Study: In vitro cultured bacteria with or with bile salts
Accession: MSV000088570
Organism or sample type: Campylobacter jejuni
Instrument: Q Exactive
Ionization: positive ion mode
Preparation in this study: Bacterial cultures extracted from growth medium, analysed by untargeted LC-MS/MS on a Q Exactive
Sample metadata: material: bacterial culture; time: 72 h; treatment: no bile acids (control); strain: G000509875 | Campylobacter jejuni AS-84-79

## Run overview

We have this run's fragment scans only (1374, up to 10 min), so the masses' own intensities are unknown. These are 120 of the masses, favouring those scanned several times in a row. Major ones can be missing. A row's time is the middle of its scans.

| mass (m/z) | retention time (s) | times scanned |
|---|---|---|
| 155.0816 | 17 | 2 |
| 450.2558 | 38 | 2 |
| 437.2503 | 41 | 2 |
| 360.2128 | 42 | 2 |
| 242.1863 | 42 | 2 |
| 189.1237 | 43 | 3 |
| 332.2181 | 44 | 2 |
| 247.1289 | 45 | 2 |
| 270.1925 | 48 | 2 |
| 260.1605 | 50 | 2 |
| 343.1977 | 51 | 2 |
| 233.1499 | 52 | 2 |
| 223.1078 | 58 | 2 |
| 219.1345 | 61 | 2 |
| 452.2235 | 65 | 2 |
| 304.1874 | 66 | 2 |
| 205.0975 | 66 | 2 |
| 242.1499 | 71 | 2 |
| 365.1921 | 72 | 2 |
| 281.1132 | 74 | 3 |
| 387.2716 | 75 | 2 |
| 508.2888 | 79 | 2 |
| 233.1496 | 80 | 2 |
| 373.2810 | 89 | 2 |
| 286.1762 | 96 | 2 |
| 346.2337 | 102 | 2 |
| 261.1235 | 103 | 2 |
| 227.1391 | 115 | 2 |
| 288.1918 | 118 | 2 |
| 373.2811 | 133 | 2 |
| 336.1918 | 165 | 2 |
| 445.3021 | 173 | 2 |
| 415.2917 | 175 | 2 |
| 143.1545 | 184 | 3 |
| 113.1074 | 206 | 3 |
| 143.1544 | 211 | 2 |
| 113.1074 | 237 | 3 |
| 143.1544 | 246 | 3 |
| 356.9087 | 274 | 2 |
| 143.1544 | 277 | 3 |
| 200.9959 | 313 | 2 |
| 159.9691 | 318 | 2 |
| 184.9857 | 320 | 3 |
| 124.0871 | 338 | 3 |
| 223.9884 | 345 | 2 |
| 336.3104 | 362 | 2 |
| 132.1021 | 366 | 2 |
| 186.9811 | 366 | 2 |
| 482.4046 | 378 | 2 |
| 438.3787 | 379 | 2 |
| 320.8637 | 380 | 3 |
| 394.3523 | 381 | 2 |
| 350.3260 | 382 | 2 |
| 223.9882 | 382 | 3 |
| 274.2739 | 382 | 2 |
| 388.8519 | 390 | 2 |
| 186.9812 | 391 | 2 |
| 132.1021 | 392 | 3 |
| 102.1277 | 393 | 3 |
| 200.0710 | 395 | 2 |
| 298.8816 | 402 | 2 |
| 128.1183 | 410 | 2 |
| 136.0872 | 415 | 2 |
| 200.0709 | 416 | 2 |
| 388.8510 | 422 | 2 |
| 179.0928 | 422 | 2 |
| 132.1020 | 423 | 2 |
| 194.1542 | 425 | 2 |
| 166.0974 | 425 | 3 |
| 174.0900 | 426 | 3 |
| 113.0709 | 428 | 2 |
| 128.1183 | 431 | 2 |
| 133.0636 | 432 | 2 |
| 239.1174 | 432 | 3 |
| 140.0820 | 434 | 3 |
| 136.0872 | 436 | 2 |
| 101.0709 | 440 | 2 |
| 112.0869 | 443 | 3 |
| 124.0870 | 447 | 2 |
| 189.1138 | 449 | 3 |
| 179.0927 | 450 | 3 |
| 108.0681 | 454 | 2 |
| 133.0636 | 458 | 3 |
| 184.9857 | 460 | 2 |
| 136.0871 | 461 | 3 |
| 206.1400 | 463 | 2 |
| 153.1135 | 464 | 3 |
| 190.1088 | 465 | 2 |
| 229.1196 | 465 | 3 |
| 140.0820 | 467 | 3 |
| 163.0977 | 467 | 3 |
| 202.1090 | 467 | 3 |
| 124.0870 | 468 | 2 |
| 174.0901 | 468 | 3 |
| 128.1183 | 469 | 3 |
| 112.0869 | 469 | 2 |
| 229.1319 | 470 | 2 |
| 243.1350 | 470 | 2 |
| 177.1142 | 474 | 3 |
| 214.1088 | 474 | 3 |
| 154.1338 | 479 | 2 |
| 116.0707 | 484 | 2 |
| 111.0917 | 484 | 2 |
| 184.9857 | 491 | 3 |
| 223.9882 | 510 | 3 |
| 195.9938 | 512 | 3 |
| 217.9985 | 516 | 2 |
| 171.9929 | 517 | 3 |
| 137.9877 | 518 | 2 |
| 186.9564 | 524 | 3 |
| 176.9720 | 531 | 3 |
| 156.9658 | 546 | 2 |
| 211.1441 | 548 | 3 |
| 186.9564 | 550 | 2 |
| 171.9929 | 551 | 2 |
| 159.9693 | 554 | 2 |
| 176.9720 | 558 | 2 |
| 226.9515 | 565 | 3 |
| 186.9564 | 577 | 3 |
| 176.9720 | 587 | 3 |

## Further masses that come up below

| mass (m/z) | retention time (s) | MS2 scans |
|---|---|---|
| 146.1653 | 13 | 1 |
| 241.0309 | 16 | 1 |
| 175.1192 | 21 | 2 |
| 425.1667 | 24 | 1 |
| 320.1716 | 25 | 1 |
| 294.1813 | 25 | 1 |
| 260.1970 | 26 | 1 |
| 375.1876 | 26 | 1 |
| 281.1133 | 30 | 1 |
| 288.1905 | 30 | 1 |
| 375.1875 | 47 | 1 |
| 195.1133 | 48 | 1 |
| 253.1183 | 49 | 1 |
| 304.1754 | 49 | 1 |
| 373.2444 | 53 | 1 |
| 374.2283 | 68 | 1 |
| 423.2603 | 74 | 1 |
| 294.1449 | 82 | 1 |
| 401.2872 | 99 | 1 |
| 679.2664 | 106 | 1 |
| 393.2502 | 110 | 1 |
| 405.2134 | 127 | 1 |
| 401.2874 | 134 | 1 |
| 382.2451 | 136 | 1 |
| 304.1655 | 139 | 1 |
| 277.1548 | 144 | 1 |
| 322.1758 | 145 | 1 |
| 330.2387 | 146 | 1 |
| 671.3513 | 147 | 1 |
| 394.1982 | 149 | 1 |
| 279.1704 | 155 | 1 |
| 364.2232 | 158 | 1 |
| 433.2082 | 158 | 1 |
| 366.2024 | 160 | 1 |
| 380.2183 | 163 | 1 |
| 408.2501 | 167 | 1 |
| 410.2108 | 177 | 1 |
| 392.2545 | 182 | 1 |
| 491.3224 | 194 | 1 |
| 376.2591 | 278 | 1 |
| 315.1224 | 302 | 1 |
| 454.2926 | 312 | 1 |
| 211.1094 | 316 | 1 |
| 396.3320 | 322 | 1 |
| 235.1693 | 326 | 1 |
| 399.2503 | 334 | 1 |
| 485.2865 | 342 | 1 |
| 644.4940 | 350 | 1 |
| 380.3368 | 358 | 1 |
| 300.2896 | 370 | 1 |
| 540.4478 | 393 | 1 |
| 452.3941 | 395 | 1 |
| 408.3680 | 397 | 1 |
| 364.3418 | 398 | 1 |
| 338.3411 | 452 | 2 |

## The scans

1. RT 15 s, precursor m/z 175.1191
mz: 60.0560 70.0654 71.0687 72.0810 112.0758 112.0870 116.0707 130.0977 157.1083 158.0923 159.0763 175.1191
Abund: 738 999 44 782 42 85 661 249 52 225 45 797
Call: [M+H]+ of Arginine (C6H14N4O2); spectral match. N=C(N)NCCCC(N)C(=O)O.
Assigned peaks:
  175.1191 C6H15N4O2+ precursor
  158.0923 C6H12N3O2+ loss of NH3
  157.1083 C6H13N4O+ loss of H2O
  130.0977 C5H12N3O+ loss of CH3NO
  116.0707 C5H10NO2+ loss of CH5N3
  112.0870 C5H10N3+ loss of CH5NO2
  72.0810 C4H10N+
  70.0654 C4H8N+

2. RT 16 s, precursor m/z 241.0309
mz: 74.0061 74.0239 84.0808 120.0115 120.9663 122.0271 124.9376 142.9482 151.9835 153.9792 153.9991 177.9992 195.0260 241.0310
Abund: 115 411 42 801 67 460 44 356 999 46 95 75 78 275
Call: [M+H]+, C6H12N2O4S2, C(N)(CSSCC(N)C(=O)O)C(=O)O, Cystine [level 2].
Assigned peaks:
  241.0310 C6H13N2O4S2+ precursor
  195.0260 C5H11N2O2S2+ loss of CH2O2
  177.9992 C5H8NO2S2+ loss of CH5NO2
  153.9991 C3H8NO2S2+ loss of C3H5NO2
  151.9835 C3H6NO2S2+ loss of C3H7NO2
  122.0271 C3H8NO2S+
  120.0115 C3H6NO2S+
  74.0239 C2H4NO2+
  74.0061 C2H4NS+

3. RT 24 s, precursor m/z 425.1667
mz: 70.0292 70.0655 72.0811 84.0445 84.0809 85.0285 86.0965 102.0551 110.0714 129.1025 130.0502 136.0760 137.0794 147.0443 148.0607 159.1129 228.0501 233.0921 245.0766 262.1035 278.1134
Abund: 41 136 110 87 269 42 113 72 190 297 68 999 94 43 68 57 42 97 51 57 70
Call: [M+H]+ of C18H24N4O8; a weak lead is Tyr-Asn-Glu, NC(=O)CC(NC(=O)C(N)Cc1ccc(O)cc1)C(=O)NC(CCC(=O)O)C(=O)O or something close to it. (p = 0.60). Likely class: Polypeptides.
Assigned peaks:
  278.1134 C13H16N3O4+
  262.1035 C9H16N3O6+
  245.0766 C9H13N2O6+
  233.0921 C12H13N2O3+
  228.0501 C9H10NO6+
  159.1129 C7H15N2O2+
  148.0607 C5H10NO4+
  147.0443 C9H7O2+
  136.0760 C8H10NO+
  130.0502 C5H8NO3+
  129.1025 C6H13N2O+
  110.0714 C5H8N3+
  102.0551 C4H8NO2+
  86.0965 C5H12N+
  85.0285 C4H5O2+
  84.0809 C5H10N+
  84.0445 C4H6NO+
  72.0811 C4H10N+
  70.0655 C4H8N+
  70.0292 C3H4NO+

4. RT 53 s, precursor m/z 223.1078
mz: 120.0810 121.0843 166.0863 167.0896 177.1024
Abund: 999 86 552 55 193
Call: [M+H]+, C11H14N2O3, NCC(=O)NC(Cc1ccccc1)C(=O)O, Glycyl-L-phenylalanine [level 2].
Assigned peaks:
  177.1024 C10H13N2O+ loss of CH2O2
  166.0863 C9H12NO2+ loss of C2H3NO
  120.0810 C8H10N+ phenylalanine immonium

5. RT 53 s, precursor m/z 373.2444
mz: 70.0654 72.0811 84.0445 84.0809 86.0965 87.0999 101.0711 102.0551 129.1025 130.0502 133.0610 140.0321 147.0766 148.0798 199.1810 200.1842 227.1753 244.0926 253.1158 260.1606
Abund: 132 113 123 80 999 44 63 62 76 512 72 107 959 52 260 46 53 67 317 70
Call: [M+H]+ of C17H32N4O5; a weak lead is Ile-Ile-Gln, CCC(C)C(N)C(=O)NC(C(=O)NC(CCC(N)=O)C(=O)O)C(C)CC or something close to it. (p = 0.52).
Assigned peaks:
  260.1606 C11H22N3O4+
  244.0926 C9H14N3O5+
  227.1753 C12H23N2O2+
  199.1810 C11H23N2O+
  147.0766 C5H11N2O3+
  140.0321 C4H4N4O2+•
  133.0610 C4H9N2O3+
  130.0502 C5H8NO3+
  129.1025 C6H13N2O+
  102.0551 C4H8NO2+
  101.0711 C4H9N2O+
  86.0965 C5H12N+
  84.0809 C5H10N+
  84.0445 C4H6NO+
  72.0811 C4H10N+
  70.0654 C4H8N+
Possible structures for C17H32N4O5 [M+H]+ (probability):
  Ile-Ile-Gln, CCC(C)C(N)C(=O)NC(C(=O)NC(CCC(N)=O)C(=O)O)C(C)CC 12%
  Ile-Leu-Gln, CCC(C)C(N)C(=O)NC(CC(C)C)C(=O)NC(CCC(N)=O)C(=O)O 4%
  Leu-Leu-Gln, CC(C)CC(N)C(=O)NC(CC(C)C)C(=O)NC(CCC(N)=O)C(=O)O 3%
  other 81%

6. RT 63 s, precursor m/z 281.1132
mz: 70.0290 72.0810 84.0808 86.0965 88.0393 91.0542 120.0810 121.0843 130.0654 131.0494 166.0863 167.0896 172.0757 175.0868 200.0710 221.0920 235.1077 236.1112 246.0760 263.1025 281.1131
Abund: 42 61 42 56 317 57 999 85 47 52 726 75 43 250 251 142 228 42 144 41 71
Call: C13H16N2O5, seen as [M+H]+. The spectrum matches Asp-Phe, NC(CC(=O)O)C(=O)NC(Cc1ccccc1)C(=O)O (MSI level 2).
Assigned peaks:
  281.1131 C13H17N2O5+ precursor
  263.1025 C13H15N2O4+ loss of H2O
  246.0760 C13H12NO4+ loss of H2O + NH3
  235.1077 C12H15N2O3+ loss of CH2O2
  221.0920 C11H13N2O3+ loss of C2H4O2
  200.0710 C12H10NO2+
  175.0868 C10H11N2O+
  172.0757 C11H10NO+
  166.0863 C9H12NO2+
  131.0494 C9H7O+
  130.0654 C9H8N+
  120.0810 C8H10N+ phenylalanine immonium
  91.0542 C7H7+ benzyl/tropylium
  88.0393 C3H6NO2+
  70.0290 C3H4NO+

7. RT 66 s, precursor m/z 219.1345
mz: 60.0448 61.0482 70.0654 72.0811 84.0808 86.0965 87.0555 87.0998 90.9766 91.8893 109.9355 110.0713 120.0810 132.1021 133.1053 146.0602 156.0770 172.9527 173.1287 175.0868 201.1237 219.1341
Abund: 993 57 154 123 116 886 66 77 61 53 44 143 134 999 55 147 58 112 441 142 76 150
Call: Formula C9H18N2O4, ion [M+H]+. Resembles Serylleucine (CC(C)CC(NC(=O)C(N)CO)C(=O)O) but not peak for peak; possibly an isomer. Could also be Ser-Ile (CCC(C)C(NC(=O)C(N)CO)C(=O)O).
Assigned peaks:
  219.1341 C9H19N2O4+ precursor
  201.1237 C9H17N2O3+ loss of H2O
  173.1287 C8H17N2O2+ loss of CH2O2
  132.1021 C6H14NO2+ loss of C3H5NO2
  87.0555 C3H7N2O+
  86.0965 C5H12N+
  84.0808 C5H10N+
  72.0811 C4H10N+
  70.0654 C4H8N+
  60.0448 C2H6NO+

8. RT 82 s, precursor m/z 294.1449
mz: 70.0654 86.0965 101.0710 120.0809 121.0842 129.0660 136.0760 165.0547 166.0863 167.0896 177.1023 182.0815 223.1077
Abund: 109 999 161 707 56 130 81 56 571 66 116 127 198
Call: [M+H]+ of C14H19N3O4; a weak lead is Ala-Gly-Phe, CC(N)C(=O)NCC(=O)NC(Cc1ccccc1)C(=O)O or something close to it. (p = 0.52).
Assigned peaks:
  223.1077 C11H15N2O3+ loss of C3H5NO
  182.0815 C9H12NO3+
  177.1023 C10H13N2O+
  166.0863 C9H12NO2+
  165.0547 C9H9O3+
  136.0760 C8H10NO+
  129.0660 C5H9N2O2+
  120.0809 C8H10N+
  101.0710 C4H9N2O+
  86.0965 C5H12N+
  70.0654 C4H8N+
Possible structures for C14H19N3O4 [M+H]+ (probability):
  Ala-Gly-Phe, CC(N)C(=O)NCC(=O)NC(Cc1ccccc1)C(=O)O 36%
  other 64%

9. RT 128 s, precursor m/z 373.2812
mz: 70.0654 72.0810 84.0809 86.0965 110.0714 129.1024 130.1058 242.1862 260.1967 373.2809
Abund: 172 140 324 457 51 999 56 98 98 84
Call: [M+H]+ of C18H36N4O4; a weak lead is Lys-Ile-Leu, CCC(C)C(NC(=O)C(N)CCCCN)C(=O)NC(CC(C)C)C(=O)O or something close to it. (p = 0.52). Likely class: Polypeptides.
Assigned peaks:
  373.2809 C18H37N4O4+ precursor
  260.1967 C12H26N3O3+
  242.1862 C12H24N3O2+
  129.1024 C6H13N2O+
  110.0714 C5H8N3+
  86.0965 C5H12N+
  84.0809 C5H10N+
  72.0810 C4H10N+
  70.0654 C4H8N+

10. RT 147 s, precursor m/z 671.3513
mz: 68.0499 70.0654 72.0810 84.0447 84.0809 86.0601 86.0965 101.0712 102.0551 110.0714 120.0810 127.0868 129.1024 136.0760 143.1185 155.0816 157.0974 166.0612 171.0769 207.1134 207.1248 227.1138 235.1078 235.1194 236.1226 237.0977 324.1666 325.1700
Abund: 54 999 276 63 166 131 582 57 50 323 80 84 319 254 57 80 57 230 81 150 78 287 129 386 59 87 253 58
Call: [M+H]+ of C32H46N8O8; a weak lead is Tyr-Ala-Leu-Pro-His-Ala, CC(C)CC(NC(=O)C(C)NC(=O)C(N)Cc1ccc(O)cc1)C(=O)N1CCCC1C(=O)NC(Cc1cnc[nH]1)C(=O)NC(C)C(=O)O or something close to it. (p = 0.51).
Assigned peaks:
  235.1194 C11H15N4O2+
  235.1078 C12H15N2O3+
  227.1138 C9H15N4O3+
  207.1248 C10H15N4O+
  207.1134 C11H15N2O2+
  171.0769 C7H11N2O3+
  166.0612 C7H8N3O2+
  157.0974 C7H13N2O2+
  155.0816 C7H11N2O2+
  143.1185 C7H15N2O+
  136.0760 C8H10NO+
  129.1024 C6H13N2O+
  127.0868 C6H11N2O+
  120.0810 C8H10N+
  110.0714 C5H8N3+
  102.0551 C4H8NO2+
  101.0712 C4H9N2O+
  86.0965 C5H12N+
  86.0601 C4H8NO+
  84.0809 C5H10N+
  84.0447 C4H6NO+
  72.0810 C4H10N+
  70.0654 C4H8N+
  68.0499 C4H6N+
Possible structures for C32H46N8O8 [M+H]+ (probability):
  Tyr-Ala-Leu-Pro-His-Ala, CC(C)CC(NC(=O)C(C)NC(=O)C(N)Cc1ccc(O)cc1)C(=O)N1CCCC1C(=O)NC(Cc1cnc[nH]1)C(=O)NC(C)C(=O)O 24%
  other 76%

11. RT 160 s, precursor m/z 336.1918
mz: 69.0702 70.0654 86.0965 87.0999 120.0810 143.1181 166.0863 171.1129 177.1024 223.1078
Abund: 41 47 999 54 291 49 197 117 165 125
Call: [M+H]+ of C17H25N3O4; a weak lead is Ile-Gly-Phe, CCC(C)C(N)C(=O)NCC(=O)NC(Cc1ccccc1)C(=O)O or something close to it. (p = 0.61). Likely class: Polypeptides.
Assigned peaks:
  223.1078 C11H15N2O3+
  177.1024 C10H13N2O+
  171.1129 C8H15N2O2+
  166.0863 C9H12NO2+
  143.1181 C7H15N2O+
  120.0810 C8H10N+
  86.0965 C5H12N+
  70.0654 C4H8N+
  69.0702 C5H9+

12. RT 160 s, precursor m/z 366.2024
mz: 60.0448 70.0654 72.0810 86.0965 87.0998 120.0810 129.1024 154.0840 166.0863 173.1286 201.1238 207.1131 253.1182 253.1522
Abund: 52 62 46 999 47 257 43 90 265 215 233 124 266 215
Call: [M+H]+ of C18H27N3O5; a weak lead is Ile-Ser-Phe, CCC(C)C(N)C(=O)NC(CO)C(=O)NC(Cc1ccccc1)C(=O)O or something close to it. (p = 0.51). Likely class: Polypeptides.
Assigned peaks:
  253.1182 C12H17N2O4+
  207.1131 C11H15N2O2+
  201.1238 C9H17N2O3+
  173.1286 C8H17N2O2+
  166.0863 C9H12NO2+
  129.1024 C6H13N2O+
  120.0810 C8H10N+
  86.0965 C5H12N+
  72.0810 C4H10N+
  70.0654 C4H8N+
  60.0448 C2H6NO+

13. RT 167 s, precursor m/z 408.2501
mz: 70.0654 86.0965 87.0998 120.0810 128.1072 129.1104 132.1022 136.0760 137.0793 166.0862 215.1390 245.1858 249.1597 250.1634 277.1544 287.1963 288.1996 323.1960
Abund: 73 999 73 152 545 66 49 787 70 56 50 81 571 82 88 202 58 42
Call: [M+H]+ of C21H33N3O5; a weak lead is Tyr-Leu-Ile, CCC(C)C(NC(=O)C(CC(C)C)NC(=O)C(N)Cc1ccc(O)cc1)C(=O)O or something close to it. (p = 0.52).
Assigned peaks:
  323.1960 C17H27N2O4+ loss of C4H7NO
  287.1963 C14H27N2O4+
  277.1544 C15H21N2O3+
  249.1597 C14H21N2O2+
  245.1858 C12H25N2O3+
  215.1390 C10H19N2O3+
  166.0862 C9H12NO2+
  136.0760 C8H10NO+
  132.1022 C6H14NO2+
  128.1072 C7H14NO+
  120.0810 C8H10N+
  86.0965 C5H12N+
  70.0654 C4H8N+

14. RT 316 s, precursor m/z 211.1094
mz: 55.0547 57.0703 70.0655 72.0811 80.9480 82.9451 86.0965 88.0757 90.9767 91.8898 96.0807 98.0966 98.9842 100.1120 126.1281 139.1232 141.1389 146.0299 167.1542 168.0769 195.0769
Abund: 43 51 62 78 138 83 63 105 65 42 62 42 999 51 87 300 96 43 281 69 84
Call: [M+H]+ of C8H19O4P; a weak lead is Di-n-butyl phosphate, CCCCOP(=O)(O)OCCCC or something close to it. (p = 0.67). Likely class: Organic phosphoric acids and derivatives.
Assigned peaks:
  98.9842 H4O4P+
  57.0703 C4H9+
  55.0547 C4H7+
Possible structures for C8H19O4P [M+H]+ (probability):
  Di-n-butyl phosphate, CCCCOP(=O)(O)OCCCC 41%
  2-Ethylhexyl dihydrogen phosphate, CCCCC(CC)COP(=O)(O)O 8%
  Octyl dihydrogen phosphate, CCCCCCCCOP(=O)(O)O 6%
  other 45%

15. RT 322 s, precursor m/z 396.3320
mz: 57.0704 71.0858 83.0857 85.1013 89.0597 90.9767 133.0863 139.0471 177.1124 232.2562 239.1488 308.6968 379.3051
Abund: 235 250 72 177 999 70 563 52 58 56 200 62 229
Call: [M+NH4]+ of C20H42O6; a weak lead is 2-[2-[2-[2-(2-decoxyethoxy)ethoxy]ethoxy]ethoxy]ethanol, CCCCCCCCCCOCCOCCOCCOCCOCCO or something close to it. (p = 0.51).
Assigned peaks:
  379.3051 C20H43O6+ loss of NH3
  239.1488 C10H23O6+
  177.1124 C8H17O4+
  133.0863 C6H13O3+
  89.0597 C4H9O2+
  85.1013 C6H13+
  83.0857 C6H11+
  71.0858 C5H11+
  57.0704 C4H9+

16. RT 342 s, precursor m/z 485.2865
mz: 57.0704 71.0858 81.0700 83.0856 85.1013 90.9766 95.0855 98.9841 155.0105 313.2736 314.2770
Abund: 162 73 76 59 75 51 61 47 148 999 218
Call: Tentatively the lipid LPG 16:0 (C22H45O9P, [M+H]+). (p = 0.64).
Assigned peaks:
  313.2736 C19H37O3+
  155.0105 C3H8O5P+
  98.9841 H4O4P+
  95.0855 C7H11+
  85.1013 C6H13+
  83.0856 C6H11+
  81.0700 C6H9+
  71.0858 C5H11+
  57.0704 C4H9+

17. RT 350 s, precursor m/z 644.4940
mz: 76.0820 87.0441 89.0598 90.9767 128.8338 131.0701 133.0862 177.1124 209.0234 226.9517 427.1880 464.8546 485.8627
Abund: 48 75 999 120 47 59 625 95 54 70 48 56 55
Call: [M+NH4]+ of C32H66O11; a weak lead is CCCCCCCCCCCCOCCOCCOCCOCCOCCOCCOCCOCCOCCOCCO or something close to it. (p = 0.65). Likely class: Organooxygen compounds.
Assigned peaks:
  177.1124 C8H17O4+
  133.0862 C6H13O3+
  131.0701 C6H11O3+
  89.0598 C4H9O2+
  87.0441 C4H7O2+

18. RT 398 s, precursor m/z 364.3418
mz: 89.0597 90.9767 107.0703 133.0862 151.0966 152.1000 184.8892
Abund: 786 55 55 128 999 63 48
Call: [M+NH4]+ of C20H42O4; a weak lead is 2-[2-(2-tetradecoxyethoxy)ethoxy]ethanol, CCCCCCCCCCCCCCOCCOCCOCCO or something close to it. (p = 0.52).
Assigned peaks:
  151.0966 C6H15O4+
  107.0703 C4H11O3+

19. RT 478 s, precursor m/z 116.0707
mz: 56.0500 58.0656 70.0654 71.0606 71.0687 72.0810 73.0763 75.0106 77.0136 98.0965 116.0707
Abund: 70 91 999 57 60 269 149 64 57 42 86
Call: [M+H]+ of C5H9NO2, probably Proline, O=C(O)C1CCCN1. (p = 0.71).
Assigned peaks:
  116.0707 C5H10NO2+ precursor
  72.0810 C4H10N+ loss of CO2
  70.0654 C4H8N+ pyrrolinium (proline/pyrrolidine immonium)
  58.0656 C3H8N+ loss of C2H2O2
  56.0500 C3H6N+ loss of C2H4O2
Possible structures for C5H9NO2 [M+H]+ (probability):
  Proline, O=C(O)C1CCCN1 71%
  2-(prop-1-enylamino)acetic acid, CC=CNCC(=O)O 5%
  other 24%

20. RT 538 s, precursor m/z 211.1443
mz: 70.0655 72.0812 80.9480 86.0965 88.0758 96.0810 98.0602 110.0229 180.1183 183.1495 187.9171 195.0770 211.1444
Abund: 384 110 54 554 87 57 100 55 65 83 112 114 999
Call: [M+H]+ of C11H18N2O2; a weak lead is Cyclo(proline-leucine), CC(C)CC1NC(=O)C2CCCN2C1=O or something close to it. (p = 0.64). Likely class: Carboxylic acids and derivatives.
Assigned peaks:
  211.1444 C11H19N2O2+ precursor
  183.1495 C10H19N2O+ loss of CO
  110.0229 C5H4NO2+
  98.0602 C5H8NO+
  96.0810 C6H10N+
  88.0758 C4H10NO+
  86.0965 C5H12N+
  72.0812 C4H10N+
  70.0655 C4H8N+

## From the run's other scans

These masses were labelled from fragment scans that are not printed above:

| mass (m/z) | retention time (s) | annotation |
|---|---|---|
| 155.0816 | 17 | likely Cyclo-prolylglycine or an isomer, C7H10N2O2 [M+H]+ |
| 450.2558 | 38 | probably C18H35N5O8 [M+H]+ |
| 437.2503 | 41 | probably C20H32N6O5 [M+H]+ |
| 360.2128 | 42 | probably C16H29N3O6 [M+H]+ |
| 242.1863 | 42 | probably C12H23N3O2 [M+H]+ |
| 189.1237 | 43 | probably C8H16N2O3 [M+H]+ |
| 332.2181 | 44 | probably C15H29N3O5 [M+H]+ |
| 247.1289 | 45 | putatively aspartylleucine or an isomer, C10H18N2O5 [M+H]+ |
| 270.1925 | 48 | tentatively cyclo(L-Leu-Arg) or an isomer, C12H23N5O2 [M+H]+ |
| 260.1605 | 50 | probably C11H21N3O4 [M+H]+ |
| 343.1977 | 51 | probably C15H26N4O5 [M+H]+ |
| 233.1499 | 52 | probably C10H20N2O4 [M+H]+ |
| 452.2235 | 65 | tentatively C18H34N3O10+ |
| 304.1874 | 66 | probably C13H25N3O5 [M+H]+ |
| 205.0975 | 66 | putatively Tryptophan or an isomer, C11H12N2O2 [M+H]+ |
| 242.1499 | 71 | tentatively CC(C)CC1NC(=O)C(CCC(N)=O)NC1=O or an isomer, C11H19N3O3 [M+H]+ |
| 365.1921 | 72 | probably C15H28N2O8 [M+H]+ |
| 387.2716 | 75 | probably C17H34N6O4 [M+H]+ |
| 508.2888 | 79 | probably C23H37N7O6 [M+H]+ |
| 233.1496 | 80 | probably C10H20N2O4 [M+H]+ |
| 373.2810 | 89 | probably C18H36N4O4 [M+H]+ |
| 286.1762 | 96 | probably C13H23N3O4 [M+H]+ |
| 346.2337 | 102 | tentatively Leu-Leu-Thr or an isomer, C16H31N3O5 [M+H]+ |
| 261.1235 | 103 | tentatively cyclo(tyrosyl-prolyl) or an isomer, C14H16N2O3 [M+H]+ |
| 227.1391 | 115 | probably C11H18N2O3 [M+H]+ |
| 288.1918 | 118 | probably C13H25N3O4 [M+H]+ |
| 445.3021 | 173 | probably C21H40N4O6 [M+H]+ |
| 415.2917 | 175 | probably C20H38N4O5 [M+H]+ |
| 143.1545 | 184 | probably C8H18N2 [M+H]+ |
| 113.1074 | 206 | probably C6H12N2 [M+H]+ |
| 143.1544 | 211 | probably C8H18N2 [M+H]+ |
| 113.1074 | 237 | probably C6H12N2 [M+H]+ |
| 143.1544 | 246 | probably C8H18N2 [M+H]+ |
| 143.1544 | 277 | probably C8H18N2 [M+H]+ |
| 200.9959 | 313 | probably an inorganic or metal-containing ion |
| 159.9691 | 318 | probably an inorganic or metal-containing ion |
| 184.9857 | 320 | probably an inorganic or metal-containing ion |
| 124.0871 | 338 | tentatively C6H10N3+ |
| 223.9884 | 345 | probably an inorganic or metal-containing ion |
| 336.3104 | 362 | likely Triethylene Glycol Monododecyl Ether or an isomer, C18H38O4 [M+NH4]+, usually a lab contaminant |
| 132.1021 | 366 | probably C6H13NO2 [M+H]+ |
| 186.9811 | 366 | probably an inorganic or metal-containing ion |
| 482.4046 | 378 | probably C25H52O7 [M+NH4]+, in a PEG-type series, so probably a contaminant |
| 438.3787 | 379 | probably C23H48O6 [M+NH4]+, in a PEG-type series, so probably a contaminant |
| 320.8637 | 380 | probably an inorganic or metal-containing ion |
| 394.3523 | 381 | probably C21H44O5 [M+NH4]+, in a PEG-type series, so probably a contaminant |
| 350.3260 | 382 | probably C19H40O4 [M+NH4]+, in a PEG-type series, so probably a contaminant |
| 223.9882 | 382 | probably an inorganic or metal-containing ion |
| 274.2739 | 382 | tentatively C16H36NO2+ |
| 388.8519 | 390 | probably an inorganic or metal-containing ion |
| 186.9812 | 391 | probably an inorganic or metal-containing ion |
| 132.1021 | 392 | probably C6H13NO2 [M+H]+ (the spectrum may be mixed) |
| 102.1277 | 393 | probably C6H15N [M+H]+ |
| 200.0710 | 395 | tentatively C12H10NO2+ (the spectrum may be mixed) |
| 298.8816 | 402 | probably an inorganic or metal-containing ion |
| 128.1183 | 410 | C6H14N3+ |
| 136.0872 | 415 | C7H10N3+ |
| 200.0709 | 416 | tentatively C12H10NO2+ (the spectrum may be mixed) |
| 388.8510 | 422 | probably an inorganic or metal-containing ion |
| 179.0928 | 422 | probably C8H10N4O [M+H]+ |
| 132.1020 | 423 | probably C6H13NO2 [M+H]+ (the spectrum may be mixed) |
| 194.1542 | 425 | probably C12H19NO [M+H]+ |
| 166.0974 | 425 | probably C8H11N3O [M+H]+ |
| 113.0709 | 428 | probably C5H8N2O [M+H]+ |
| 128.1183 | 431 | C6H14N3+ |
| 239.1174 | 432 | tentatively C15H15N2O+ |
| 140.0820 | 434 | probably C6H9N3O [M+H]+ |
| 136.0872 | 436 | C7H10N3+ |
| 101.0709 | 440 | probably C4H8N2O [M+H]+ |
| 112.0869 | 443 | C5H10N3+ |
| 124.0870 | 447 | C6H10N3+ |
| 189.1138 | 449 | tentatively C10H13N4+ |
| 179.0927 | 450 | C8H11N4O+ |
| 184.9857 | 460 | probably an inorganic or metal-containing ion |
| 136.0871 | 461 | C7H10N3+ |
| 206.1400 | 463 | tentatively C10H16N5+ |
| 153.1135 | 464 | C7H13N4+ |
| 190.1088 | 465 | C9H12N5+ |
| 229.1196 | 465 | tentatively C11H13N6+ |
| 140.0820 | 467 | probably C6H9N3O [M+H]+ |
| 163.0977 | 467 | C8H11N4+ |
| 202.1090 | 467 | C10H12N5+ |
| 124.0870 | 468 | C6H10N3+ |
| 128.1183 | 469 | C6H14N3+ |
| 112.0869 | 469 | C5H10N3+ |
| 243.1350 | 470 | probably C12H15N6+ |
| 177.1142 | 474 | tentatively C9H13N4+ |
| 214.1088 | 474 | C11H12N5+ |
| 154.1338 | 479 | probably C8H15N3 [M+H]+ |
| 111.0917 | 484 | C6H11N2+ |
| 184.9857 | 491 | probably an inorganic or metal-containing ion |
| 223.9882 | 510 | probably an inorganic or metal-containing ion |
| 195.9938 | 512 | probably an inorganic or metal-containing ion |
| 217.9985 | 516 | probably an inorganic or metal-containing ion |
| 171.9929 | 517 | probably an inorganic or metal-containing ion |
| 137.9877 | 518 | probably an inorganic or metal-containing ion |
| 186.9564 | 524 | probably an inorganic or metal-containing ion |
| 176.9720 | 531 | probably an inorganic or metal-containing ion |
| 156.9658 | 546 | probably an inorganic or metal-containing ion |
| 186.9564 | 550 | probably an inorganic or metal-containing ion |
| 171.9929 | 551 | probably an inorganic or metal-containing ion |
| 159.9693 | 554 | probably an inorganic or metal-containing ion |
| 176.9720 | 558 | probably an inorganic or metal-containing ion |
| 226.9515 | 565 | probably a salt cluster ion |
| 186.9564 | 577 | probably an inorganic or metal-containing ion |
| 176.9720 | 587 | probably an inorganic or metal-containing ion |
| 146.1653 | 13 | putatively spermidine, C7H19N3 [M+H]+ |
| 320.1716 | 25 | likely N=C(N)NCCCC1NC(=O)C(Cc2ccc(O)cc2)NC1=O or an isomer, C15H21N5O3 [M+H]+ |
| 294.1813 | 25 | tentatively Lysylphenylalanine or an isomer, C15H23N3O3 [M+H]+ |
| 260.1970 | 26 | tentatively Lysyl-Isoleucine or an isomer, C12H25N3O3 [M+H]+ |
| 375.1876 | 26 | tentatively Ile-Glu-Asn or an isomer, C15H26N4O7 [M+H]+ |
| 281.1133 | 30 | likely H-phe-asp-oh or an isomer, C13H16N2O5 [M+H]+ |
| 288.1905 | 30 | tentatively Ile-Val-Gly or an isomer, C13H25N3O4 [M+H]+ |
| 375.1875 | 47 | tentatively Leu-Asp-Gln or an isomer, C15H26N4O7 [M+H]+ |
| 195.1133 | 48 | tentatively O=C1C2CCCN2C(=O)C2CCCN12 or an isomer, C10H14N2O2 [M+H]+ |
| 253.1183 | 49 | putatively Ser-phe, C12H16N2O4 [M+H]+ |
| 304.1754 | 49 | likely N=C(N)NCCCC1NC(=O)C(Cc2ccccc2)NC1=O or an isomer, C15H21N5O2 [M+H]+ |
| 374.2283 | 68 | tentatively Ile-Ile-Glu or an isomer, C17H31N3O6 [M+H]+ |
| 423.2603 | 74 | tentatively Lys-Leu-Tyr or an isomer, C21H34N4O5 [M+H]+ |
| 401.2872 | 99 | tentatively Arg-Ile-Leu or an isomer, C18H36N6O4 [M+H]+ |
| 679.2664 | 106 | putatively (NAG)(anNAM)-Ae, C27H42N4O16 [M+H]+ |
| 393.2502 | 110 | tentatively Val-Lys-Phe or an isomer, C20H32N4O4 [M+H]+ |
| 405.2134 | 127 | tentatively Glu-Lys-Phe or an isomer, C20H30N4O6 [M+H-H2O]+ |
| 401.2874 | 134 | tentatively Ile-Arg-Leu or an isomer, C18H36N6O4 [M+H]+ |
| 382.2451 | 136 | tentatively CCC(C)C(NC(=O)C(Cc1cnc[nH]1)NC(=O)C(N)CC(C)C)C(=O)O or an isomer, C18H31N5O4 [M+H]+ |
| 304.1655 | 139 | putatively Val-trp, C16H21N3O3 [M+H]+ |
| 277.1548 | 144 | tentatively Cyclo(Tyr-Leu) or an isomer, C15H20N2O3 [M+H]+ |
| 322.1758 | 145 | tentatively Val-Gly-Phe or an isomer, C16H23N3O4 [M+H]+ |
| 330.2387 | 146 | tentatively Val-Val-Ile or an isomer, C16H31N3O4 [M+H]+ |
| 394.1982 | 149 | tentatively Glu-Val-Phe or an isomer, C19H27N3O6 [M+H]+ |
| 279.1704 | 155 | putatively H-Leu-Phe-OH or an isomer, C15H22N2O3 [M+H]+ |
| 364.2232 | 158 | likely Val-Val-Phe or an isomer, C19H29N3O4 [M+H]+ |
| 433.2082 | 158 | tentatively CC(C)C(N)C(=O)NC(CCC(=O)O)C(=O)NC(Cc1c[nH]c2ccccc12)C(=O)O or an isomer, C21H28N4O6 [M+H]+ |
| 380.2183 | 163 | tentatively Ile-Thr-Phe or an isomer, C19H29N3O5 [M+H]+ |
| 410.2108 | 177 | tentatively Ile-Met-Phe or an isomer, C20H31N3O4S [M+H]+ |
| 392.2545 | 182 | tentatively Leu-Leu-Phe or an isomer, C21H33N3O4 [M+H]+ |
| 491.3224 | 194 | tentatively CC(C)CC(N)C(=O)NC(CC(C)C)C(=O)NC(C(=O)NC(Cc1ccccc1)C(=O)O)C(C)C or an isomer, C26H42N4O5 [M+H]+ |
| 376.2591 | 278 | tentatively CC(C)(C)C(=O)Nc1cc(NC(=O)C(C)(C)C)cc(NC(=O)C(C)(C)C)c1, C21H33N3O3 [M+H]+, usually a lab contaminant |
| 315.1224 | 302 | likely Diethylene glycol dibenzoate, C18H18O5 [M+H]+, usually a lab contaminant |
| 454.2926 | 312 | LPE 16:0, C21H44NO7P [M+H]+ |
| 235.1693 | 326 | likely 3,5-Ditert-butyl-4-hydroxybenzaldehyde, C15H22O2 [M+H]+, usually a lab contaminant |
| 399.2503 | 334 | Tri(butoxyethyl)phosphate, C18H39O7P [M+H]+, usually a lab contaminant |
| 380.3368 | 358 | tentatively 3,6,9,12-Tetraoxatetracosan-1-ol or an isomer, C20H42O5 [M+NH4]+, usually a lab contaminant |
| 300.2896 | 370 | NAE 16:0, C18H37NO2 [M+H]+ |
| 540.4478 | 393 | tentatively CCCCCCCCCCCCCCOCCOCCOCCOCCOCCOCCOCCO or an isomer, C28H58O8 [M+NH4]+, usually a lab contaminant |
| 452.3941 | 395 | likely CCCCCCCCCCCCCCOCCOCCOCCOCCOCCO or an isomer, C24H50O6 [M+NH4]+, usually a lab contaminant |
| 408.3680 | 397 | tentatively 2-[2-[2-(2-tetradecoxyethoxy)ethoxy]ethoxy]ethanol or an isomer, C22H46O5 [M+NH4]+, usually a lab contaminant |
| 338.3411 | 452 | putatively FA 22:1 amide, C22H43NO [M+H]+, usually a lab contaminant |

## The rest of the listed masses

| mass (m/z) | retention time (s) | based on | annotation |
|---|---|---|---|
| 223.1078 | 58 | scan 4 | putatively Glycyl-L-phenylalanine, C11H14N2O3 [M+H]+ |
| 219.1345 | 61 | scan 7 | tentatively Serylleucine or an isomer, C9H18N2O4 [M+H]+ |
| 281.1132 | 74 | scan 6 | putatively Asp-Phe, C13H16N2O5 [M+H]+ |
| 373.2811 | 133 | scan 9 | tentatively Lys-Ile-Leu or an isomer, C18H36N4O4 [M+H]+ |
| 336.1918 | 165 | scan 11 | tentatively Ile-Gly-Phe or an isomer, C17H25N3O4 [M+H]+ |
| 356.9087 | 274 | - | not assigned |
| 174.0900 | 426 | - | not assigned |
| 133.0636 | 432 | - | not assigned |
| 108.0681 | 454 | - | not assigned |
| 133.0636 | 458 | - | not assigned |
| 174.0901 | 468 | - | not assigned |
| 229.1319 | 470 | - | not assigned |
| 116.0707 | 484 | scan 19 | likely Proline, C5H9NO2 [M+H]+ |
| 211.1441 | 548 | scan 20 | tentatively Cyclo(proline-leucine) or an isomer, C11H18N2O2 [M+H]+ |
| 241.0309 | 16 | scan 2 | putatively Cystine, C6H12N2O4S2 [M+H]+ |
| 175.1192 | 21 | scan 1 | putatively Arginine, C6H14N4O2 [M+H]+ |
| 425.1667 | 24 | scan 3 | tentatively Tyr-Asn-Glu or an isomer, C18H24N4O8 [M+H]+ |
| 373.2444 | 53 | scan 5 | tentatively Ile-Ile-Gln or an isomer, C17H32N4O5 [M+H]+ |
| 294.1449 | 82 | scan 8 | tentatively Ala-Gly-Phe or an isomer, C14H19N3O4 [M+H]+ |
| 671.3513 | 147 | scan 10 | tentatively Tyr-Ala-Leu-Pro-His-Ala or an isomer, C32H46N8O8 [M+H]+ |
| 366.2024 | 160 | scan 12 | tentatively Ile-Ser-Phe or an isomer, C18H27N3O5 [M+H]+ |
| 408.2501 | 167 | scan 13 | tentatively Tyr-Leu-Ile or an isomer, C21H33N3O5 [M+H]+ |
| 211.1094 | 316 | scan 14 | tentatively Di-n-butyl phosphate or an isomer, C8H19O4P [M+H]+, usually a lab contaminant |
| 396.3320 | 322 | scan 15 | tentatively 2-[2-[2-[2-(2-decoxyethoxy)ethoxy]ethoxy]ethoxy]ethanol or an isomer, C20H42O6 [M+NH4]+, usually a lab contaminant |
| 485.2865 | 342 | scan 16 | tentatively LPG 16:0, C22H45O9P [M+H]+ |
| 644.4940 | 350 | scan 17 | tentatively CCCCCCCCCCCCOCCOCCOCCOCCOCCOCCOCCOCCOCCOCCO or an isomer, C32H66O11 [M+NH4]+, usually a lab contaminant |
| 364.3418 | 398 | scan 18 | tentatively 2-[2-(2-tetradecoxyethoxy)ethoxy]ethanol or an isomer, C20H42O4 [M+NH4]+, usually a lab contaminant |

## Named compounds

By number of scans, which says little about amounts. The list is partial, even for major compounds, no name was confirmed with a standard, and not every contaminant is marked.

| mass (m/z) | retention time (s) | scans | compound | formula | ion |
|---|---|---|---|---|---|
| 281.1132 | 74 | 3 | putatively Asp-Phe | C13H16N2O5 | [M+H]+ |
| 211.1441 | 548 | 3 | tentatively Cyclo(proline-leucine) or an isomer | C11H18N2O2 | [M+H]+ |
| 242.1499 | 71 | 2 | tentatively CC(C)CC1NC(=O)C(CCC(N)=O)NC1=O or an isomer | C11H19N3O3 | [M+H]+ |
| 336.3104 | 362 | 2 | likely Triethylene Glycol Monododecyl Ether or an isomer, usually a lab contaminant | C18H38O4 | [M+NH4]+ |
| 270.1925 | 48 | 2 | tentatively cyclo(L-Leu-Arg) or an isomer | C12H23N5O2 | [M+H]+ |
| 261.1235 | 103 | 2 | tentatively cyclo(tyrosyl-prolyl) or an isomer | C14H16N2O3 | [M+H]+ |
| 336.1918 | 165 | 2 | tentatively Ile-Gly-Phe or an isomer | C17H25N3O4 | [M+H]+ |
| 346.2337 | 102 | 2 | tentatively Leu-Leu-Thr or an isomer | C16H31N3O5 | [M+H]+ |
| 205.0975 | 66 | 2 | putatively Tryptophan or an isomer | C11H12N2O2 | [M+H]+ |
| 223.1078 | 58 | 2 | putatively Glycyl-L-phenylalanine | C11H14N2O3 | [M+H]+ |
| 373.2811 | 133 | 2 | tentatively Lys-Ile-Leu or an isomer | C18H36N4O4 | [M+H]+ |
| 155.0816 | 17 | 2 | likely Cyclo-prolylglycine or an isomer | C7H10N2O2 | [M+H]+ |
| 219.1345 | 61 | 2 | tentatively Serylleucine or an isomer | C9H18N2O4 | [M+H]+ |
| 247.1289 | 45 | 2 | putatively aspartylleucine or an isomer | C10H18N2O5 | [M+H]+ |
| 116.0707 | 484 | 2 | likely Proline | C5H9NO2 | [M+H]+ |
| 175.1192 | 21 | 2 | putatively Arginine | C6H14N4O2 | [M+H]+ |
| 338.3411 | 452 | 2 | putatively FA 22:1 amide, usually a lab contaminant | C22H43NO | [M+H]+ |
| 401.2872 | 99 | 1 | tentatively Arg-Ile-Leu or an isomer | C18H36N6O4 | [M+H]+ |
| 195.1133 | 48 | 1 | tentatively O=C1C2CCCN2C(=O)C2CCCN12 or an isomer | C10H14N2O2 | [M+H]+ |
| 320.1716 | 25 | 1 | likely N=C(N)NCCCC1NC(=O)C(Cc2ccc(O)cc2)NC1=O or an isomer | C15H21N5O3 | [M+H]+ |
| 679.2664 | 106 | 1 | putatively (NAG)(anNAM)-Ae | C27H42N4O16 | [M+H]+ |
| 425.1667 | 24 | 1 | tentatively Tyr-Asn-Glu or an isomer | C18H24N4O8 | [M+H]+ |
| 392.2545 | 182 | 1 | tentatively Leu-Leu-Phe or an isomer | C21H33N3O4 | [M+H]+ |
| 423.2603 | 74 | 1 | tentatively Lys-Leu-Tyr or an isomer | C21H34N4O5 | [M+H]+ |
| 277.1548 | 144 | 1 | tentatively Cyclo(Tyr-Leu) or an isomer | C15H20N2O3 | [M+H]+ |
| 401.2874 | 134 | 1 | tentatively Ile-Arg-Leu or an isomer | C18H36N6O4 | [M+H]+ |
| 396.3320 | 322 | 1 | tentatively 2-[2-[2-[2-(2-decoxyethoxy)ethoxy]ethoxy]ethoxy]ethanol or an isomer, usually a lab contaminant | C20H42O6 | [M+NH4]+ |
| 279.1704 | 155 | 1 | putatively H-Leu-Phe-OH or an isomer | C15H22N2O3 | [M+H]+ |
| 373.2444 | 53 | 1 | tentatively Ile-Ile-Gln or an isomer | C17H32N4O5 | [M+H]+ |
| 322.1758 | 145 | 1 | tentatively Val-Gly-Phe or an isomer | C16H23N3O4 | [M+H]+ |
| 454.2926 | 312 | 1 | LPE 16:0 | C21H44NO7P | [M+H]+ |
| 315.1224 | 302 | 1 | likely Diethylene glycol dibenzoate, usually a lab contaminant | C18H18O5 | [M+H]+ |
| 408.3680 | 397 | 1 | tentatively 2-[2-[2-(2-tetradecoxyethoxy)ethoxy]ethoxy]ethanol or an isomer, usually a lab contaminant | C22H46O5 | [M+NH4]+ |
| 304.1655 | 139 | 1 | putatively Val-trp | C16H21N3O3 | [M+H]+ |
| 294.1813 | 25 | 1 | tentatively Lysylphenylalanine or an isomer | C15H23N3O3 | [M+H]+ |
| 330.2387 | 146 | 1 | tentatively Val-Val-Ile or an isomer | C16H31N3O4 | [M+H]+ |
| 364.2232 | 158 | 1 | likely Val-Val-Phe or an isomer | C19H29N3O4 | [M+H]+ |
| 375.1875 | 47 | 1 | tentatively Leu-Asp-Gln or an isomer | C15H26N4O7 | [M+H]+ |
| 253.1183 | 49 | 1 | putatively Ser-phe | C12H16N2O4 | [M+H]+ |
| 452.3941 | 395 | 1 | likely CCCCCCCCCCCCCCOCCOCCOCCOCCOCCO or an isomer, usually a lab contaminant | C24H50O6 | [M+NH4]+ |
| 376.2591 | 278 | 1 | tentatively CC(C)(C)C(=O)Nc1cc(NC(=O)C(C)(C)C)cc(NC(=O)C(C)(C)C)c1, usually a lab contaminant | C21H33N3O3 | [M+H]+ |
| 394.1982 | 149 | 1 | tentatively Glu-Val-Phe or an isomer | C19H27N3O6 | [M+H]+ |
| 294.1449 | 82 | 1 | tentatively Ala-Gly-Phe or an isomer | C14H19N3O4 | [M+H]+ |
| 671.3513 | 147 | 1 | tentatively Tyr-Ala-Leu-Pro-His-Ala or an isomer | C32H46N8O8 | [M+H]+ |
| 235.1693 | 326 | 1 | likely 3,5-Ditert-butyl-4-hydroxybenzaldehyde, usually a lab contaminant | C15H22O2 | [M+H]+ |
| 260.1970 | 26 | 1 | tentatively Lysyl-Isoleucine or an isomer | C12H25N3O3 | [M+H]+ |
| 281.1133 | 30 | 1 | likely H-phe-asp-oh or an isomer | C13H16N2O5 | [M+H]+ |
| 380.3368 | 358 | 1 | tentatively 3,6,9,12-Tetraoxatetracosan-1-ol or an isomer, usually a lab contaminant | C20H42O5 | [M+NH4]+ |
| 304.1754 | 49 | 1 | likely N=C(N)NCCCC1NC(=O)C(Cc2ccccc2)NC1=O or an isomer | C15H21N5O2 | [M+H]+ |
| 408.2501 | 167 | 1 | tentatively Tyr-Leu-Ile or an isomer | C21H33N3O5 | [M+H]+ |
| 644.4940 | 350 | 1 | tentatively CCCCCCCCCCCCOCCOCCOCCOCCOCCOCCOCCOCCOCCOCCO or an isomer, usually a lab contaminant | C32H66O11 | [M+NH4]+ |
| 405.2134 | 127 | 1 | tentatively Glu-Lys-Phe or an isomer | C20H30N4O6 | [M+H-H2O]+ |
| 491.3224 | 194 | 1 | tentatively CC(C)CC(N)C(=O)NC(CC(C)C)C(=O)NC(C(=O)NC(Cc1ccccc1)C(=O)O)C(C)C or an isomer | C26H42N4O5 | [M+H]+ |
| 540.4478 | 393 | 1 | tentatively CCCCCCCCCCCCCCOCCOCCOCCOCCOCCOCCOCCO or an isomer, usually a lab contaminant | C28H58O8 | [M+NH4]+ |
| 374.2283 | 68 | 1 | tentatively Ile-Ile-Glu or an isomer | C17H31N3O6 | [M+H]+ |
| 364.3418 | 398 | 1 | tentatively 2-[2-(2-tetradecoxyethoxy)ethoxy]ethanol or an isomer, usually a lab contaminant | C20H42O4 | [M+NH4]+ |
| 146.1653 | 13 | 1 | putatively spermidine | C7H19N3 | [M+H]+ |
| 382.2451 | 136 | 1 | tentatively CCC(C)C(NC(=O)C(Cc1cnc[nH]1)NC(=O)C(N)CC(C)C)C(=O)O or an isomer | C18H31N5O4 | [M+H]+ |
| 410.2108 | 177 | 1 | tentatively Ile-Met-Phe or an isomer | C20H31N3O4S | [M+H]+ |
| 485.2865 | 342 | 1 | tentatively LPG 16:0 | C22H45O9P | [M+H]+ |
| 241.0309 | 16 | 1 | putatively Cystine | C6H12N2O4S2 | [M+H]+ |
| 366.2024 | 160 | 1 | tentatively Ile-Ser-Phe or an isomer | C18H27N3O5 | [M+H]+ |
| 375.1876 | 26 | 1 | tentatively Ile-Glu-Asn or an isomer | C15H26N4O7 | [M+H]+ |
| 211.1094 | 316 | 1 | tentatively Di-n-butyl phosphate or an isomer, usually a lab contaminant | C8H19O4P | [M+H]+ |
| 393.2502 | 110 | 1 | tentatively Val-Lys-Phe or an isomer | C20H32N4O4 | [M+H]+ |
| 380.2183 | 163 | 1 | tentatively Ile-Thr-Phe or an isomer | C19H29N3O5 | [M+H]+ |
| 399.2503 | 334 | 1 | Tri(butoxyethyl)phosphate, usually a lab contaminant | C18H39O7P | [M+H]+ |
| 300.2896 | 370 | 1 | NAE 16:0 | C18H37NO2 | [M+H]+ |
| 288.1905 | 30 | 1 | tentatively Ile-Val-Gly or an isomer | C13H25N3O4 | [M+H]+ |
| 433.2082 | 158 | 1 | tentatively CC(C)C(N)C(=O)NC(CCC(=O)O)C(=O)NC(Cc1c[nH]c2ccccc12)C(=O)O or an isomer | C21H28N4O6 | [M+H]+ |